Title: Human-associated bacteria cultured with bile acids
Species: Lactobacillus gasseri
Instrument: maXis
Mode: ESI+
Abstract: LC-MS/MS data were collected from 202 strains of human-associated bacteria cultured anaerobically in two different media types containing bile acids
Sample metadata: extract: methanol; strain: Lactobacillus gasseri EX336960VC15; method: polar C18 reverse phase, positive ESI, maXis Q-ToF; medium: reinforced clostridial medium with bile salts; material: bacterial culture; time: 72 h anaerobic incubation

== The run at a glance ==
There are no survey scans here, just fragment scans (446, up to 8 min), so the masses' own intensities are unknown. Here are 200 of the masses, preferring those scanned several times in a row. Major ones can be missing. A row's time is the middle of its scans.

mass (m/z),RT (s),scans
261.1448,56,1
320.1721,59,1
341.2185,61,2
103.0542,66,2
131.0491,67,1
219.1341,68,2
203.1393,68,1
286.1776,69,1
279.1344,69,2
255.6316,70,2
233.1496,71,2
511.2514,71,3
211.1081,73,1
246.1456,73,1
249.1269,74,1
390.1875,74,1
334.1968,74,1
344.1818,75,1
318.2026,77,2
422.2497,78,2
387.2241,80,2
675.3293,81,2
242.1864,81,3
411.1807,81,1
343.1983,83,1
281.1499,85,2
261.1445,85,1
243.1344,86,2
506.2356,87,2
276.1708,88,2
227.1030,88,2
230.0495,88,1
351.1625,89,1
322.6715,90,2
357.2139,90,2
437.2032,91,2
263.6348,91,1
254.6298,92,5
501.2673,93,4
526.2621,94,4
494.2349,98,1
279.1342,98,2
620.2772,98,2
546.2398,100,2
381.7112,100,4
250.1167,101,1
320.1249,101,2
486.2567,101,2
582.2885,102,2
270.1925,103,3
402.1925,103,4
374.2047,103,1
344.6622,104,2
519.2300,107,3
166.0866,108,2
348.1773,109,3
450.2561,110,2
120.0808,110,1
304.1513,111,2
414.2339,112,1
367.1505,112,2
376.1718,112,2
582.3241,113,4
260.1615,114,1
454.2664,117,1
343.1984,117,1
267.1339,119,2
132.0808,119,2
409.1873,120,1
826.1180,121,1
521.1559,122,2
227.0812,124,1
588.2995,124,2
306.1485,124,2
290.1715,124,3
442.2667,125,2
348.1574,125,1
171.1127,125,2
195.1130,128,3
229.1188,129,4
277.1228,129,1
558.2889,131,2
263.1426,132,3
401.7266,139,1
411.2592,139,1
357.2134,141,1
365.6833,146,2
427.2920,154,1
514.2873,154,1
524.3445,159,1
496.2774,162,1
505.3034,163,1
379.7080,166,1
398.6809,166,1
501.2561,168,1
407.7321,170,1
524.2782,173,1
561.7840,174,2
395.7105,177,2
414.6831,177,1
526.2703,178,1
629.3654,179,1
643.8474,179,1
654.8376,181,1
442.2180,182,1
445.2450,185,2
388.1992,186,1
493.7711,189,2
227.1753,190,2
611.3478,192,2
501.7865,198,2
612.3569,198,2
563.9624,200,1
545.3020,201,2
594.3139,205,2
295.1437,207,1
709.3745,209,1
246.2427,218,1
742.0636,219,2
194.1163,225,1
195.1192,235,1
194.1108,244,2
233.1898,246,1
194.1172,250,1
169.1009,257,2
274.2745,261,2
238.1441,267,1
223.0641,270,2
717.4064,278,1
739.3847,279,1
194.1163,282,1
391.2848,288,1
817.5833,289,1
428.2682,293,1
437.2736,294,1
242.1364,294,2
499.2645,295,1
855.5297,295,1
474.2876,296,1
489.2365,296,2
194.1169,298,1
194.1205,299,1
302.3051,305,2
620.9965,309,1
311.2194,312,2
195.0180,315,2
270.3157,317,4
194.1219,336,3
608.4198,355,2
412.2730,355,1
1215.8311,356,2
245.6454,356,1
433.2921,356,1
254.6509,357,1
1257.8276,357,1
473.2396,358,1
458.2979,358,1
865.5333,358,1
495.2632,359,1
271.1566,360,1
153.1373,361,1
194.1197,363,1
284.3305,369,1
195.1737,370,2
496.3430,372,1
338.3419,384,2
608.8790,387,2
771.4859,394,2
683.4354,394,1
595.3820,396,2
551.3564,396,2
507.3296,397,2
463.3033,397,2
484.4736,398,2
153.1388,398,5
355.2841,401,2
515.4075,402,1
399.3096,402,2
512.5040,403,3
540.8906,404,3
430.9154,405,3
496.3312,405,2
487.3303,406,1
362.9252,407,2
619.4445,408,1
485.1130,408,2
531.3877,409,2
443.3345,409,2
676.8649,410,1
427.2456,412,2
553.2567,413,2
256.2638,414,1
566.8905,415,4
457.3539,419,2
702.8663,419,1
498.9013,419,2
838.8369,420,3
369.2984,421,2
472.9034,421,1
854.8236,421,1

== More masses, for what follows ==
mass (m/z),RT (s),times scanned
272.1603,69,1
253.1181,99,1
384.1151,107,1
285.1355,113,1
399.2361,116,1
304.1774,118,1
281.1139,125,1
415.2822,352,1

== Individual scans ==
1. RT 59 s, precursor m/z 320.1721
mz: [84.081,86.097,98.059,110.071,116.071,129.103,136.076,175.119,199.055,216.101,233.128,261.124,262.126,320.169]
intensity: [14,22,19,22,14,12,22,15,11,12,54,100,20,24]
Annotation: [M+H]+ of C15H21N5O3; a weak lead is N=C(N)NCCCC1NC(=O)C(Cc2ccc(O)cc2)NC1=O or something close to it.
Peak assignments: 84.081 = C5H10N+; 86.097 = C5H12N+; 98.059 = C5H8NO+; 110.071 = C5H8N3+; 116.071 = C5H10NO2+; 136.076 = C8H10NO+ (loss of C7H12N4O2); 175.119 = C6H15N4O2+ (loss of C9H7NO); 216.101 = C13H14NO2+ (loss of C2H8N4O); 233.128 = C13H17N2O2+ (loss of C2H5N3O); 261.124 = C14H17N2O3+ (loss of CH5N3); 320.169 = precursor

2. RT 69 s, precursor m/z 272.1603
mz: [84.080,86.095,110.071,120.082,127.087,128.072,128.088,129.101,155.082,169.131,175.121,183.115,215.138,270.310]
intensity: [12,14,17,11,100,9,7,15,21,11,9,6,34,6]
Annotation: [M+H]+ of C12H21N3O4; a weak lead is Gly-Pro-Val, CC(C)C(NC(=O)C1CCCN1C(=O)CN)C(=O)O or something close to it.
Peak assignments: 84.080 = C5H10N+ (loss of C7H12N2O4); 110.071 = C5H8N3+ (loss of C7H14O4); 127.087 = C6H11N2O+ (loss of C6H11NO3); 129.101 = C6H13N2O+ (loss of C6H9NO3); 155.082 = C7H11N2O2+ (loss of C5H11NO2); 215.138 = C10H19N2O3+ (loss of C2H3NO)

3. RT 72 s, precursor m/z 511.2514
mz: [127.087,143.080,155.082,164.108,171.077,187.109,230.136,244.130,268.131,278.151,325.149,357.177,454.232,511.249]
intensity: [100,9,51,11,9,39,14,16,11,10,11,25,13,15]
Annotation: [M+H]+ of C22H34N6O8; a weak lead is CC(NC(=O)C1CCCN1C(=O)CNC(=O)C1CC(O)CN1C(=O)C1CCCN1C(=O)CN)C(=O)O or something close to it.
Peak assignments: 127.087 = C6H11N2O+; 155.082 = C7H11N2O2+; 164.108 = C10H14NO+; 171.077 = C7H11N2O3+; 187.109 = C8H15N2O3+; 244.130 = C10H18N3O4+; 278.151 = C14H20N3O3+; 325.149 = C14H21N4O5+ (loss of C8H14N2O3); 357.177 = C15H25N4O6+ (loss of C7H10N2O2); 454.232 = C20H32N5O7+ (loss of C2H3NO); 511.249 = precursor

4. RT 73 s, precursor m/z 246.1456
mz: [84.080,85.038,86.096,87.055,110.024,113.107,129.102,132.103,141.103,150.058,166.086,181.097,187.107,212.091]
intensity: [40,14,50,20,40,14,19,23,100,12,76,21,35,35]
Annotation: [M+H]+ of C10H19N3O4; a weak lead is Asn-Leu, CC(C)CC(NC(=O)C(N)CC(N)=O)C(=O)O or something close to it. Class: Carboxylic acids and derivatives.
Peak assignments: 84.080 = C5H10N+ (loss of C5H10N2O4); 86.096 = C5H12N+ (loss of C5H8N2O4); 87.055 = C3H7N2O+ (loss of C7H13NO3); 110.024 = C5H4NO2+; 113.107 = C6H13N2+ (loss of C4H7NO4); 129.102 = C6H13N2O+ (loss of C4H7NO3); 141.103 = C7H13N2O+ (loss of C3H7NO3); 166.086 = C9H12NO2+; 181.097 = C9H13N2O2+; 187.107 = C8H15N2O3+ (loss of C2H5NO)
Chance of each structure for C10H19N3O4 [M+H]+: Asn-Leu, CC(C)CC(NC(=O)C(N)CC(N)=O)C(=O)O 40%; Asparaginyl-Isoleucine, CCC(C)C(NC(=O)C(N)CC(N)=O)C(=O)O 5%; other 55%

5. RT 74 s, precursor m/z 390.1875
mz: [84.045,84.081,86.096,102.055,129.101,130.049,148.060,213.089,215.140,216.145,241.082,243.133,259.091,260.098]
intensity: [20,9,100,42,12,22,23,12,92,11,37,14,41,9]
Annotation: [M+H]+ of C16H27N3O8; a weak lead is Leu-Glu-Glu, CC(C)CC(N)C(=O)NC(CCC(=O)O)C(=O)NC(CCC(=O)O)C(=O)O or something close to it.
Peak assignments: 84.045 = C4H6NO+; 84.081 = C5H10N+; 86.096 = C5H12N+; 102.055 = C4H8NO2+; 129.101 = C6H13N2O+; 130.049 = C5H8NO3+; 148.060 = C5H10NO4+; 213.089 = C12H11N3O+•; 215.140 = C10H19N2O3+ (loss of C6H9NO5); 241.082 = C10H13N2O5+ (loss of C6H15NO3); 243.133 = C11H19N2O4+ (loss of C5H9NO4); 259.091 = C10H15N2O6+ (loss of C6H13NO2)
Chance of each structure for C16H27N3O8 [M+H]+: Leu-Glu-Glu, CC(C)CC(N)C(=O)NC(CCC(=O)O)C(=O)NC(CCC(=O)O)C(=O)O 40%; Ile-Glu-Glu, CCC(C)C(N)C(=O)NC(CCC(=O)O)C(=O)NC(CCC(=O)O)C(=O)O 6%; other 54%

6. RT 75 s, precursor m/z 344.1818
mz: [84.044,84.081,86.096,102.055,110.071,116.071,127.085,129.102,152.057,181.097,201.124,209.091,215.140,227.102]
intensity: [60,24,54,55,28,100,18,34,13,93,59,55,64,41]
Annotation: [M+H]+ of C15H25N3O6; a weak lead is Glu-Pro-Val, CC(C)C(NC(=O)C1CCCN1C(=O)C(N)CCC(=O)O)C(=O)O or something close to it.
Peak assignments: 84.044 = C4H6NO+; 84.081 = C5H10N+; 86.096 = C5H12N+; 102.055 = C4H8NO2+; 110.071 = C5H8N3+; 116.071 = C5H10NO2+; 129.102 = C6H13N2O+; 181.097 = C9H13N2O2+ (loss of C6H13NO4); 201.124 = C9H17N2O3+ (loss of C6H9NO3); 209.091 = C10H13N2O3+ (loss of C5H13NO3); 215.140 = C10H19N2O3+ (loss of C5H7NO3); 227.102 = C10H15N2O4+ (loss of C5H11NO2)

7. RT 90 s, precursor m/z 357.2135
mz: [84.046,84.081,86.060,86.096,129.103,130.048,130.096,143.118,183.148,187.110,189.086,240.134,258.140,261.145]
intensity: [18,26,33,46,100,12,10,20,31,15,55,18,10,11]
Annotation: [M+H]+ of C16H28N4O5; a weak lead is Ile-Pro-Gln, CCC(C)C(N)C(=O)N1CCCC1C(=O)NC(CCC(N)=O)C(=O)O or something close to it. This scan alone may not settle the call.
Peak assignments: 84.081 = C5H10N+; 86.060 = C4H8NO+; 86.096 = C5H12N+; 129.103 = C6H13N2O+; 143.118 = C7H15N2O+; 187.110 = C11H13N3+•; 189.086 = C7H13N2O4+ (loss of C9H16N2O); 240.134 = C11H18N3O3+ (loss of C5H11NO2); 261.145 = C11H21N2O5+ (loss of C5H8N2)
Chance of each structure for C16H28N4O5 [M+H]+: Ile-Pro-Gln, CCC(C)C(N)C(=O)N1CCCC1C(=O)NC(CCC(N)=O)C(=O)O 35%; Leu-Pro-Gln, CC(C)CC(N)C(=O)N1CCCC1C(=O)NC(CCC(N)=O)C(=O)O 18%; other 47%

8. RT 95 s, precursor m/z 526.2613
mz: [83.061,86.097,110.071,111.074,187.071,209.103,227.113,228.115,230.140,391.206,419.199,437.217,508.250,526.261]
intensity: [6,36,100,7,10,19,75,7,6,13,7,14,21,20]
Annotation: Ion C22H36N7O8+, likely [M+H]+ of C22H35N7O8; structure open.
Peak assignments: 83.061 = C4H7N2+; 86.097 = C5H12N+; 110.071 = C5H8N3+; 187.071 = C7H11N2O4+; 391.206 = C17H31N2O8+ (loss of C5H5N5); 508.250 = C22H34N7O7+ (loss of H2O); 526.261 = precursor
Chance of each structure for C22H35N7O8 [M+H]+: CCC(C)C(NC(=O)CNC(=O)C(N)CCC(=O)O)C(=O)NC(Cc1cnc[nH]1)C(=O)NC(C)C(=O)O (in silico) 14%; CC(C)CC(NC(=O)CNC(=O)C(N)CCC(=O)O)C(=O)NC(Cc1cnc[nH]1)C(=O)NC(C)C(=O)O 8%; other 78%

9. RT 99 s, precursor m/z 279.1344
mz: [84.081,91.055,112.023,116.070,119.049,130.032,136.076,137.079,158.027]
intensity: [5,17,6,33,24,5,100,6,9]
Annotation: C14H18N2O4, [M+H]+: tyrosyl-proline or an isomer (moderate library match). O=C(O)C1CCCN1C(=O)C(N)Cc1ccc(O)cc1.
Peak assignments: 91.055 = C7H7+ (loss of C7H12N2O4); 116.070 = C5H10NO2+ (loss of C9H9NO2); 119.049 = C8H7O+ (loss of C6H12N2O3); 136.076 = C8H10NO+ (loss of C6H9NO3)

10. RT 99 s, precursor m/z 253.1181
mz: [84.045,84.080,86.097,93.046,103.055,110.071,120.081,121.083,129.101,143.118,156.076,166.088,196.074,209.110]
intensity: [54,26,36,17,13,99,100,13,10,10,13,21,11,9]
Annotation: [M+H]+ of C12H16N2O4; a weak lead is Ser-phe, NC(CO)C(=O)NC(Cc1ccccc1)C(=O)O or something close to it.
Peak assignments: 84.045 = C4H6NO+ (loss of C8H11NO3); 84.080 = C5H10N+ (loss of C7H7NO4); 86.097 = C5H12N+ (loss of C7H5NO4); 93.046 = C5H5N2+ (loss of C7H12O4); 103.055 = C8H7+ (loss of C4H10N2O4); 120.081 = C8H10N+ (loss of C4H7NO4); 196.074 = C10H12O4+•
Chance of each structure for C12H16N2O4 [M+H]+: Ser-phe, NC(CO)C(=O)NC(Cc1ccccc1)C(=O)O 27%; H-Phe-Ser-OH, NC(Cc1ccccc1)C(=O)NC(CO)C(=O)O 5%; other 68%

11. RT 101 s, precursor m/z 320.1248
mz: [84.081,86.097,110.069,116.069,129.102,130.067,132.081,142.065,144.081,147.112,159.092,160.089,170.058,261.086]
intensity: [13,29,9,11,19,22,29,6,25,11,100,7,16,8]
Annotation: [M+H]+ of C15H17N3O5; probably Tryptophyl-Aspartate, NC(Cc1c[nH]c2ccccc12)C(=O)NC(CC(=O)O)C(=O)O or a near isomer.
Peak assignments: 84.081 = C5H10N+; 86.097 = C5H12N+; 129.102 = C6H13N2O+ (loss of C9H5NO4); 132.081 = C9H10N+ (loss of C6H8N2O5); 142.065 = C10H8N+ (loss of C5H10N2O5); 144.081 = C10H10N+ (loss of C5H8N2O5); 159.092 = C10H11N2+ (loss of C5H7NO5); 261.086 = C13H13N2O4+ (loss of C2H5NO)

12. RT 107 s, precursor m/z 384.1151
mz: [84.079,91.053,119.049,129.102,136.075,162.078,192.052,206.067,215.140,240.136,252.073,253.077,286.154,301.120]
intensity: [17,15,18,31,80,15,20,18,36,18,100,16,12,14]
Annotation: Likely S-N6-succinyladenosine, O=C(O)CC(Nc1ncnc2c1ncn2C1OC(CO)C(O)C1O)C(=O)O (C14H17N5O8, [M+H]+).
Peak assignments: 91.053 = C7H7+; 119.049 = C8H7O+; 129.102 = C6H13N2O+; 136.075 = C8H10NO+; 162.078 = C7H8N5+; 192.052 = C7H6N5O2+ (loss of C7H12O6); 206.067 = C8H8N5O2+ (loss of C6H10O6); 252.073 = C9H10N5O4+ from *n1cnc2c(NC(CC(=O)O)C(=O)O)ncnc21
Chance of each structure for C14H17N5O8 [M+H]+: S-N6-succinyladenosine, O=C(O)CC(Nc1ncnc2c1ncn2C1OC(CO)C(O)C1O)C(=O)O 79%; other 21%

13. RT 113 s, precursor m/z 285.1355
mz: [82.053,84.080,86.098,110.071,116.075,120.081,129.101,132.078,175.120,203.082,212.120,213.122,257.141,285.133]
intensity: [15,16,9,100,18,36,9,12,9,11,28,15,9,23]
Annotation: [M+H]+ of C15H16N4O2; a weak lead is CYCLO(-HIS-PHE), O=C1NC(Cc2cnc[nH]2)C(=O)NC1Cc1ccccc1 or something close to it. Class: Carboxylic acids and derivatives.
Peak assignments: 84.080 = C5H10N+; 110.071 = C5H8N3+ (loss of C10H9NO2); 120.081 = C8H10N+ (loss of C7H7N3O2); 203.082 = C11H11N2O2+ (loss of C4H6N2); 257.141 = C14H17N4O+ (loss of CO); 285.133 = precursor

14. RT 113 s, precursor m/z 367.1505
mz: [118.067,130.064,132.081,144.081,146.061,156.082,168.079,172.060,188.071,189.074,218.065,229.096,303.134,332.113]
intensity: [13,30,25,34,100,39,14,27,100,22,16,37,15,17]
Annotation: [M+H]+ of C17H22N2O7. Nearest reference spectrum 1-beta-D-Glucopyranosyl-L-tryptophan, n1(C2OC(CO)C(O)C(O)C2O)cc(CC(N)C(=O)O)c2ccccc21; the fit is partial, so an isomer is as likely.
Peak assignments: 130.064 = C9H8N+; 132.081 = C9H10N+; 144.081 = C10H10N+; 146.061 = C9H8NO+; 156.082 = C11H10N+; 172.060 = C7H10NO4+ (loss of C10H13NO3); 188.071 = C11H10NO2+ (loss of C6H13NO5); 218.065 = C8H12NO6+ (loss of C9H11NO); 229.096 = C13H13N2O2+ (loss of C4H10O5); 303.134 = C16H19N2O4+ (loss of CH2O2 + H2O); 332.113 = C17H18NO6+ (loss of H2O + NH3)

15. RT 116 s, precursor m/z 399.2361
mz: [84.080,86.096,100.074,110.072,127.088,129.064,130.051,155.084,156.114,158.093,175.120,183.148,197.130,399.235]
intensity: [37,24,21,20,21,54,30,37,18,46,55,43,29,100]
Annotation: [M+H]+ of C17H30N6O5; a weak lead is Pyroglutamylisoleucylarginine, CCC(C)C(NC(=O)C1CCC(=O)N1)C(=O)NC(CCCN=C(N)N)C(=O)O or something close to it. This scan alone may not settle the call.
Peak assignments: 84.080 = C5H10N+; 86.096 = C5H12N+; 110.072 = C5H8N3+; 156.114 = C7H14N3O+; 158.093 = C6H12N3O2+; 183.148 = C10H19N2O+; 399.235 = precursor
Chance of each structure for C17H30N6O5 [M+H]+: Pyroglutamylisoleucylarginine, CCC(C)C(NC(=O)C1CCC(=O)N1)C(=O)NC(CCCN=C(N)N)C(=O)O 12%; CC(C)CC(NC(=O)C1CCC(=O)N1)C(=O)NC(CCCN=C(N)N)C(=O)O 6%; other 82%

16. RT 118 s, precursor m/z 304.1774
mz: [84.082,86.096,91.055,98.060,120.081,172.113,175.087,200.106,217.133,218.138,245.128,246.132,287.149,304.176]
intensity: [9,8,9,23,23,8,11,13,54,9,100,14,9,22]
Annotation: [M+H]+ of C15H21N5O2; probably N=C(N)NCCCC1NC(=O)C(Cc2ccccc2)NC1=O or a near isomer.
Peak assignments: 84.082 = C5H10N+; 86.096 = C5H12N+; 91.055 = C7H7+; 98.060 = C5H8NO+; 120.081 = C8H10N+ (loss of C7H12N4O2); 175.087 = C10H11N2O+ (loss of C5H11N3O); 200.106 = C11H12N4+•; 217.133 = C13H17N2O+ (loss of C2H5N3O); 245.128 = C14H17N2O2+ (loss of CH5N3); 287.149 = C15H19N4O2+ (loss of NH3); 304.176 = precursor

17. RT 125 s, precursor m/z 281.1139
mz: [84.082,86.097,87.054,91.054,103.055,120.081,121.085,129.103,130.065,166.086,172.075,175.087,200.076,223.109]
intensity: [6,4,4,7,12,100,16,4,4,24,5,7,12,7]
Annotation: [M+H]+ of C13H16N2O5; probably Asp-Phe, NC(CC(=O)O)C(=O)NC(Cc1ccccc1)C(=O)O or a near isomer. Class: Carboxylic acids and derivatives.
Peak assignments: 86.097 = C5H12N+ (loss of C8H5NO5); 87.054 = C3H7N2O+ (loss of C10H10O4); 91.054 = C7H7+ (loss of C6H10N2O5); 103.055 = C8H7+ (loss of C5H10N2O5); 120.081 = C8H10N+ (loss of C5H7NO5); 129.103 = C6H13N2O+ (loss of C7H4O4); 130.065 = C9H8N+ (loss of C4H9NO5); 166.086 = C9H12NO2+ (loss of C4H5NO3); 172.075 = C11H10NO+ (loss of C2H7NO4); 175.087 = C10H11N2O+ (loss of C3H6O4)

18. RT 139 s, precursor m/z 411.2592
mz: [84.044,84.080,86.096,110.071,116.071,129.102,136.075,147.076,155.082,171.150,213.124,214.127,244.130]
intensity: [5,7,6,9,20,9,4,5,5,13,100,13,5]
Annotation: [M+H]+ of C20H34N4O5; probably CC(C)C(N)C(=O)NC(C(=O)N1CCCC1C(=O)N1CCCC1C(=O)O)C(C)C or a near isomer. Class: Polypeptides.
Peak assignments: 84.044 = C4H6NO+; 84.080 = C5H10N+; 86.096 = C5H12N+; 110.071 = C5H8N3+; 116.071 = C5H10NO2+; 129.102 = C6H13N2O+; 136.075 = C8H10NO+; 147.076 = C5H11N2O3+; 155.082 = C7H11N2O2+; 171.150 = C9H19N2O+; 213.124 = C10H17N2O3+ (loss of C10H18N2O2); 244.130 = C10H18N3O4+ (loss of C10H17NO)

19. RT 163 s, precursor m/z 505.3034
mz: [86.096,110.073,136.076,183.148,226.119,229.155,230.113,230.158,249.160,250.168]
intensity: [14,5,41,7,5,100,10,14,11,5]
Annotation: [M+H]+ of C26H40N4O6; a weak lead is CCC(C)C(NC(=O)C1CCCN1C(=O)C(NC(=O)C(N)Cc1ccc(O)cc1)C(C)CC)C(=O)O or something close to it.
Peak assignments: 86.096 = C5H12N+; 136.076 = C8H10NO+; 183.148 = C10H19N2O+; 226.119 = C10H16N3O3+; 229.155 = C11H21N2O3+; 230.113 = C9H16N3O4+; 249.160 = C14H21N2O2+
Chance of each structure for C26H40N4O6 [M+H]+: CCC(C)C(NC(=O)C1CCCN1C(=O)C(NC(=O)C(N)Cc1ccc(O)cc1)C(C)CC)C(=O)O 38%; CCC(C)C(NC(=O)C1CCCN1C(=O)C(CC(C)C)NC(=O)C(N)Cc1ccc(O)cc1)C(=O)O (in silico) 3%; CCC(C)C(NC(=O)C(N)Cc1ccc(O)cc1)C(=O)N1CCCC1C(=O)NC(CC(C)C)C(=O)O (in silico) 3%; other 56%

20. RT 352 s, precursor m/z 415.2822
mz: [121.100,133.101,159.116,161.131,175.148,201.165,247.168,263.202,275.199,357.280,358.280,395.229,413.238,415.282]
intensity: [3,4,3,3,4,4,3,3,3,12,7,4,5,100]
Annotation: [M+Na]+ of C24H40O4: ChenoDeoxyCholic acid, CC(CCC(=O)O)C1CCC2C3C(O)CC4CC(O)CCC4(C)C3CCC12C, or an isomer much like it.
Peak assignments: 133.101 = C10H13+; 159.116 = C12H15+; 175.148 = C13H19+; 201.165 = C15H21+; 263.202 = C17H27O2+ (loss of C7H13NaO2); 275.199 = C16H28NaO2+ (loss of C8H12O2); 357.280 = C24H37O2+; 415.282 = precursor

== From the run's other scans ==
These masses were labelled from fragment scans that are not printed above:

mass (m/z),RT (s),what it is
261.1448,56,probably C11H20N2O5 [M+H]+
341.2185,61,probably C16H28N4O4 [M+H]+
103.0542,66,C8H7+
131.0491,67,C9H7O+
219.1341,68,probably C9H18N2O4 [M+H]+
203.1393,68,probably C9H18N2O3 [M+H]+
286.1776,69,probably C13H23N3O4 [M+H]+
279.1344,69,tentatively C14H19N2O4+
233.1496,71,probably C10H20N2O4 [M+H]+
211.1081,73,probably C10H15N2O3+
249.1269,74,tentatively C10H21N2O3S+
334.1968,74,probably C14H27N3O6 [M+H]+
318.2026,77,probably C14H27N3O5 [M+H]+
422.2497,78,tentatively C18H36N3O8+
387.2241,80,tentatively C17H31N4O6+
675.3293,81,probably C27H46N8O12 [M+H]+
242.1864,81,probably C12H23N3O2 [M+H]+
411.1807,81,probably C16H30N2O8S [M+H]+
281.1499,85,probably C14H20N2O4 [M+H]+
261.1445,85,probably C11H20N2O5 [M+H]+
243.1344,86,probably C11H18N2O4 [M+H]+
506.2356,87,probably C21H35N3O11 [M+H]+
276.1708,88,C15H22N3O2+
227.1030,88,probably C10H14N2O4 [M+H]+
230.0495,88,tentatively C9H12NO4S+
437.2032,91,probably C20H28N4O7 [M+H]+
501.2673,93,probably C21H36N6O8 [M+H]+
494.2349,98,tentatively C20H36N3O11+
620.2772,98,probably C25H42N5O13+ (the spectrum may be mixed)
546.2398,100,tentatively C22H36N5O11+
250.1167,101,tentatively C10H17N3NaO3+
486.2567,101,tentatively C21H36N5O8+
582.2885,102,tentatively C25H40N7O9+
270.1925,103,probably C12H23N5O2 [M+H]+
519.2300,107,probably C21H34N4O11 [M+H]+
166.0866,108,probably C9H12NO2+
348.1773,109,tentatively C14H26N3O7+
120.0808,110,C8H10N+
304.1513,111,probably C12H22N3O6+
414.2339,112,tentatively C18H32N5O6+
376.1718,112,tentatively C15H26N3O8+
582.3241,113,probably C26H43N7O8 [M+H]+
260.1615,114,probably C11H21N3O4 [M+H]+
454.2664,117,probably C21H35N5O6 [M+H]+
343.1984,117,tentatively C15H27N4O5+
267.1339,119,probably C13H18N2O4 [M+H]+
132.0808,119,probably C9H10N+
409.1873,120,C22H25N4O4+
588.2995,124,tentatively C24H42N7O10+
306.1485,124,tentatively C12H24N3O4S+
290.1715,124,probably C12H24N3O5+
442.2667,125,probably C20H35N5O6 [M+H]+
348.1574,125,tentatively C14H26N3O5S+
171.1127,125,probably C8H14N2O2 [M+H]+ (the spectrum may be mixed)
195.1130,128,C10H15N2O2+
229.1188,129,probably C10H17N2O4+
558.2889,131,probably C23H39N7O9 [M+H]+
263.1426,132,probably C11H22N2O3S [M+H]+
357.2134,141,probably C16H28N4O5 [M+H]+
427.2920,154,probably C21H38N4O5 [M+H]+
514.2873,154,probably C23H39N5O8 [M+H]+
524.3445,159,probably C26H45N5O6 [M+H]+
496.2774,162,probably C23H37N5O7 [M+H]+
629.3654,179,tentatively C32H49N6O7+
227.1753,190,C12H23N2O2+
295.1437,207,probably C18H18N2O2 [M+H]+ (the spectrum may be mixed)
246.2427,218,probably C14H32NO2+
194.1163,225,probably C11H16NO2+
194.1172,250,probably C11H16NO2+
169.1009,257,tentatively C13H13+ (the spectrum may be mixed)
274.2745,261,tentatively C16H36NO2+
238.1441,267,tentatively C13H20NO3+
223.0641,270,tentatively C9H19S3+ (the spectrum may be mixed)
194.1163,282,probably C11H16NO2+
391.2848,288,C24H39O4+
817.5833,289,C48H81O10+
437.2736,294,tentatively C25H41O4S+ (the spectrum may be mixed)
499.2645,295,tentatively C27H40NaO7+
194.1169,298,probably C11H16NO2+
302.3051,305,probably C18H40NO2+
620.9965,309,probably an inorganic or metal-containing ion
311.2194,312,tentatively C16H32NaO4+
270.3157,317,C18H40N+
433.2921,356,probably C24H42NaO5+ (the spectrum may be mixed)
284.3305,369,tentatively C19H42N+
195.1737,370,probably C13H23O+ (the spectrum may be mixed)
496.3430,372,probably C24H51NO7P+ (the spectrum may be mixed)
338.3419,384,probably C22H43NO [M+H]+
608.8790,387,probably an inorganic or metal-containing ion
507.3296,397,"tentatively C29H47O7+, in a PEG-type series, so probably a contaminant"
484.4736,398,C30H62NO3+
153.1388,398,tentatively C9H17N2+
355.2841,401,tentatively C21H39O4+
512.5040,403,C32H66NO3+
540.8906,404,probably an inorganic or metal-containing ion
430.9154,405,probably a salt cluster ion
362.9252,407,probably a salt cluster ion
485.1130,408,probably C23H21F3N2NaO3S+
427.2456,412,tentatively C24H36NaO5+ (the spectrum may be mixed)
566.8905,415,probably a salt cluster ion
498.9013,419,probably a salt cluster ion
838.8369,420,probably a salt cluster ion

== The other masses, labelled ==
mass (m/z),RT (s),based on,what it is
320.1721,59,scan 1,"tentatively N=C(N)NCCCC1NC(=O)C(Cc2ccc(O)cc2)NC1=O or an isomer, C15H21N5O3 [M+H]+"
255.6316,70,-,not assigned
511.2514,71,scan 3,"tentatively CC(NC(=O)C1CCCN1C(=O)CNC(=O)C1CC(O)CN1C(=O)C1CCCN1C(=O)CN)C(=O)O or an isomer, C22H34N6O8 [M+H]+"
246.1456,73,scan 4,"tentatively Asn-Leu or an isomer, C10H19N3O4 [M+H]+"
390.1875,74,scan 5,"tentatively Leu-Glu-Glu or an isomer, C16H27N3O8 [M+H]+"
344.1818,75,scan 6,"tentatively Glu-Pro-Val or an isomer, C15H25N3O6 [M+H]+"
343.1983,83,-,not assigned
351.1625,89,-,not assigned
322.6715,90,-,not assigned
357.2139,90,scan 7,"tentatively Ile-Pro-Gln or an isomer, C16H28N4O5 [M+H]+"
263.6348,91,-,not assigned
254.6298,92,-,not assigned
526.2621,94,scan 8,probably C22H35N7O8 [M+H]+
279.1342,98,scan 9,"tentatively tyrosyl-proline or an isomer, C14H18N2O4 [M+H]+"
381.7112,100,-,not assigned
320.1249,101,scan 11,"likely Tryptophyl-Aspartate or an isomer, C15H17N3O5 [M+H]+"
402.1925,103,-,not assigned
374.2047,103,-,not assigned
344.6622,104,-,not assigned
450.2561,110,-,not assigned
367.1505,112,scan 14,"tentatively 1-beta-D-Glucopyranosyl-L-tryptophan or an isomer, C17H22N2O7 [M+H]+"
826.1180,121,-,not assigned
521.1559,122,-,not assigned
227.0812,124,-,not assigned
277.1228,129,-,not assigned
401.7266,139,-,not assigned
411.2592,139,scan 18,"likely CC(C)C(N)C(=O)NC(C(=O)N1CCCC1C(=O)N1CCCC1C(=O)O)C(C)C or an isomer, C20H34N4O5 [M+H]+"
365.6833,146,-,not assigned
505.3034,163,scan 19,"tentatively CCC(C)C(NC(=O)C1CCCN1C(=O)C(NC(=O)C(N)Cc1ccc(O)cc1)C(C)CC)C(=O)O or an isomer, C26H40N4O6 [M+H]+"
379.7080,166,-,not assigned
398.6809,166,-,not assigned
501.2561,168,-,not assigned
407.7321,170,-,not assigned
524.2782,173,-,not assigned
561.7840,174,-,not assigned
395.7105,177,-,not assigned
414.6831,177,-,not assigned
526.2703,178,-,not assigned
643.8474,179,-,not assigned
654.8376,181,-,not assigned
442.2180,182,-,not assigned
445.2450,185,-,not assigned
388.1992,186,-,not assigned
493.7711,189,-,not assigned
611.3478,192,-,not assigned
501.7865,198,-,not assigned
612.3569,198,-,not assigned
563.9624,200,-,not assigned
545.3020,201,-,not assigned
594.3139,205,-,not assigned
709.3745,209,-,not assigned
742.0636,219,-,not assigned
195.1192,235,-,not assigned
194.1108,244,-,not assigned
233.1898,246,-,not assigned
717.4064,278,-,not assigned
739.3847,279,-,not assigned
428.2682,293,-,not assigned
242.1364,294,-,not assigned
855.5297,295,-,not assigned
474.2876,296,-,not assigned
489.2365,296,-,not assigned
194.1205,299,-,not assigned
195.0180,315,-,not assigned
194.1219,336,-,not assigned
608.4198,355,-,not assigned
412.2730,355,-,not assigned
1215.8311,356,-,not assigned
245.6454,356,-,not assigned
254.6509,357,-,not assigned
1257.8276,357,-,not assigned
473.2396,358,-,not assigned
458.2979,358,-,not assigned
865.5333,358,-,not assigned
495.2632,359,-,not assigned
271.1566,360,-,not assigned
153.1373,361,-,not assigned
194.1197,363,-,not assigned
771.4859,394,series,"probably a PEG-type polymer or detergent, one of a series with steps of C2H4O"
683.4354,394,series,"probably a PEG-type polymer or detergent, one of a series with steps of C2H4O"
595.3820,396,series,"probably a PEG-type polymer or detergent, one of a series with steps of C2H4O"
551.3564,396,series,"probably a PEG-type polymer or detergent, one of a series with steps of C2H4O"
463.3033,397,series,"probably a PEG-type polymer or detergent, one of a series with steps of C2H4O"
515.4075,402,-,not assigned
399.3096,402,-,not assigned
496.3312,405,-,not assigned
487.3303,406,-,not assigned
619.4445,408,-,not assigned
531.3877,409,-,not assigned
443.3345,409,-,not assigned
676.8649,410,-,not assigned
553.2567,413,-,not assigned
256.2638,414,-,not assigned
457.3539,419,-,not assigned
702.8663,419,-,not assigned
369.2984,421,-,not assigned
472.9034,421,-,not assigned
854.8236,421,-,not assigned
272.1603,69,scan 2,"tentatively Gly-Pro-Val or an isomer, C12H21N3O4 [M+H]+"
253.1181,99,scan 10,"tentatively Ser-phe or an isomer, C12H16N2O4 [M+H]+"
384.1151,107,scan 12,"likely S-N6-succinyladenosine, C14H17N5O8 [M+H]+"
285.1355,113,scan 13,"tentatively CYCLO(-HIS-PHE) or an isomer, C15H16N4O2 [M+H]+"
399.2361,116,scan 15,"tentatively Pyroglutamylisoleucylarginine or an isomer, C17H30N6O5 [M+H]+"
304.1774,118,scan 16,"likely N=C(N)NCCCC1NC(=O)C(Cc2ccccc2)NC1=O or an isomer, C15H21N5O2 [M+H]+"
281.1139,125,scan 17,"likely Asp-Phe or an isomer, C13H16N2O5 [M+H]+"
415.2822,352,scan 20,"ChenoDeoxyCholic acid or an isomer, C24H40O4 [M+Na]+"

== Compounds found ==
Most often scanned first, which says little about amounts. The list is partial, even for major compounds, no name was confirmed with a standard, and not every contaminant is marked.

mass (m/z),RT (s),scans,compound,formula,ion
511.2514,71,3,tentatively CC(NC(=O)C1CCCN1C(=O)CNC(=O)C1CC(O)CN1C(=O)C1CCCN1C(=O)CN)C(=O)O or an isomer,C22H34N6O8,[M+H]+
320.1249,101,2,likely Tryptophyl-Aspartate or an isomer,C15H17N3O5,[M+H]+
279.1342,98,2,tentatively tyrosyl-proline or an isomer,C14H18N2O4,[M+H]+
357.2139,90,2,tentatively Ile-Pro-Gln or an isomer,C16H28N4O5,[M+H]+
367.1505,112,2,tentatively 1-beta-D-Glucopyranosyl-L-tryptophan or an isomer,C17H22N2O7,[M+H]+
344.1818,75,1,tentatively Glu-Pro-Val or an isomer,C15H25N3O6,[M+H]+
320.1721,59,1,tentatively N=C(N)NCCCC1NC(=O)C(Cc2ccc(O)cc2)NC1=O or an isomer,C15H21N5O3,[M+H]+
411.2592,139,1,likely CC(C)C(N)C(=O)NC(C(=O)N1CCCC1C(=O)N1CCCC1C(=O)O)C(C)C or an isomer,C20H34N4O5,[M+H]+
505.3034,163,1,tentatively CCC(C)C(NC(=O)C1CCCN1C(=O)C(NC(=O)C(N)Cc1ccc(O)cc1)C(C)CC)C(=O)O or an isomer,C26H40N4O6,[M+H]+
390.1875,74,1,tentatively Leu-Glu-Glu or an isomer,C16H27N3O8,[M+H]+
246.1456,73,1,tentatively Asn-Leu or an isomer,C10H19N3O4,[M+H]+
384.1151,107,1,likely S-N6-succinyladenosine,C14H17N5O8,[M+H]+
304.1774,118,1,likely N=C(N)NCCCC1NC(=O)C(Cc2ccccc2)NC1=O or an isomer,C15H21N5O2,[M+H]+
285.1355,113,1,tentatively CYCLO(-HIS-PHE) or an isomer,C15H16N4O2,[M+H]+
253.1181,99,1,tentatively Ser-phe or an isomer,C12H16N2O4,[M+H]+
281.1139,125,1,likely Asp-Phe or an isomer,C13H16N2O5,[M+H]+
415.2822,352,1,ChenoDeoxyCholic acid or an isomer,C24H40O4,[M+Na]+
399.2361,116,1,tentatively Pyroglutamylisoleucylarginine or an isomer,C17H30N6O5,[M+H]+
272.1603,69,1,tentatively Gly-Pro-Val or an isomer,C12H21N3O4,[M+H]+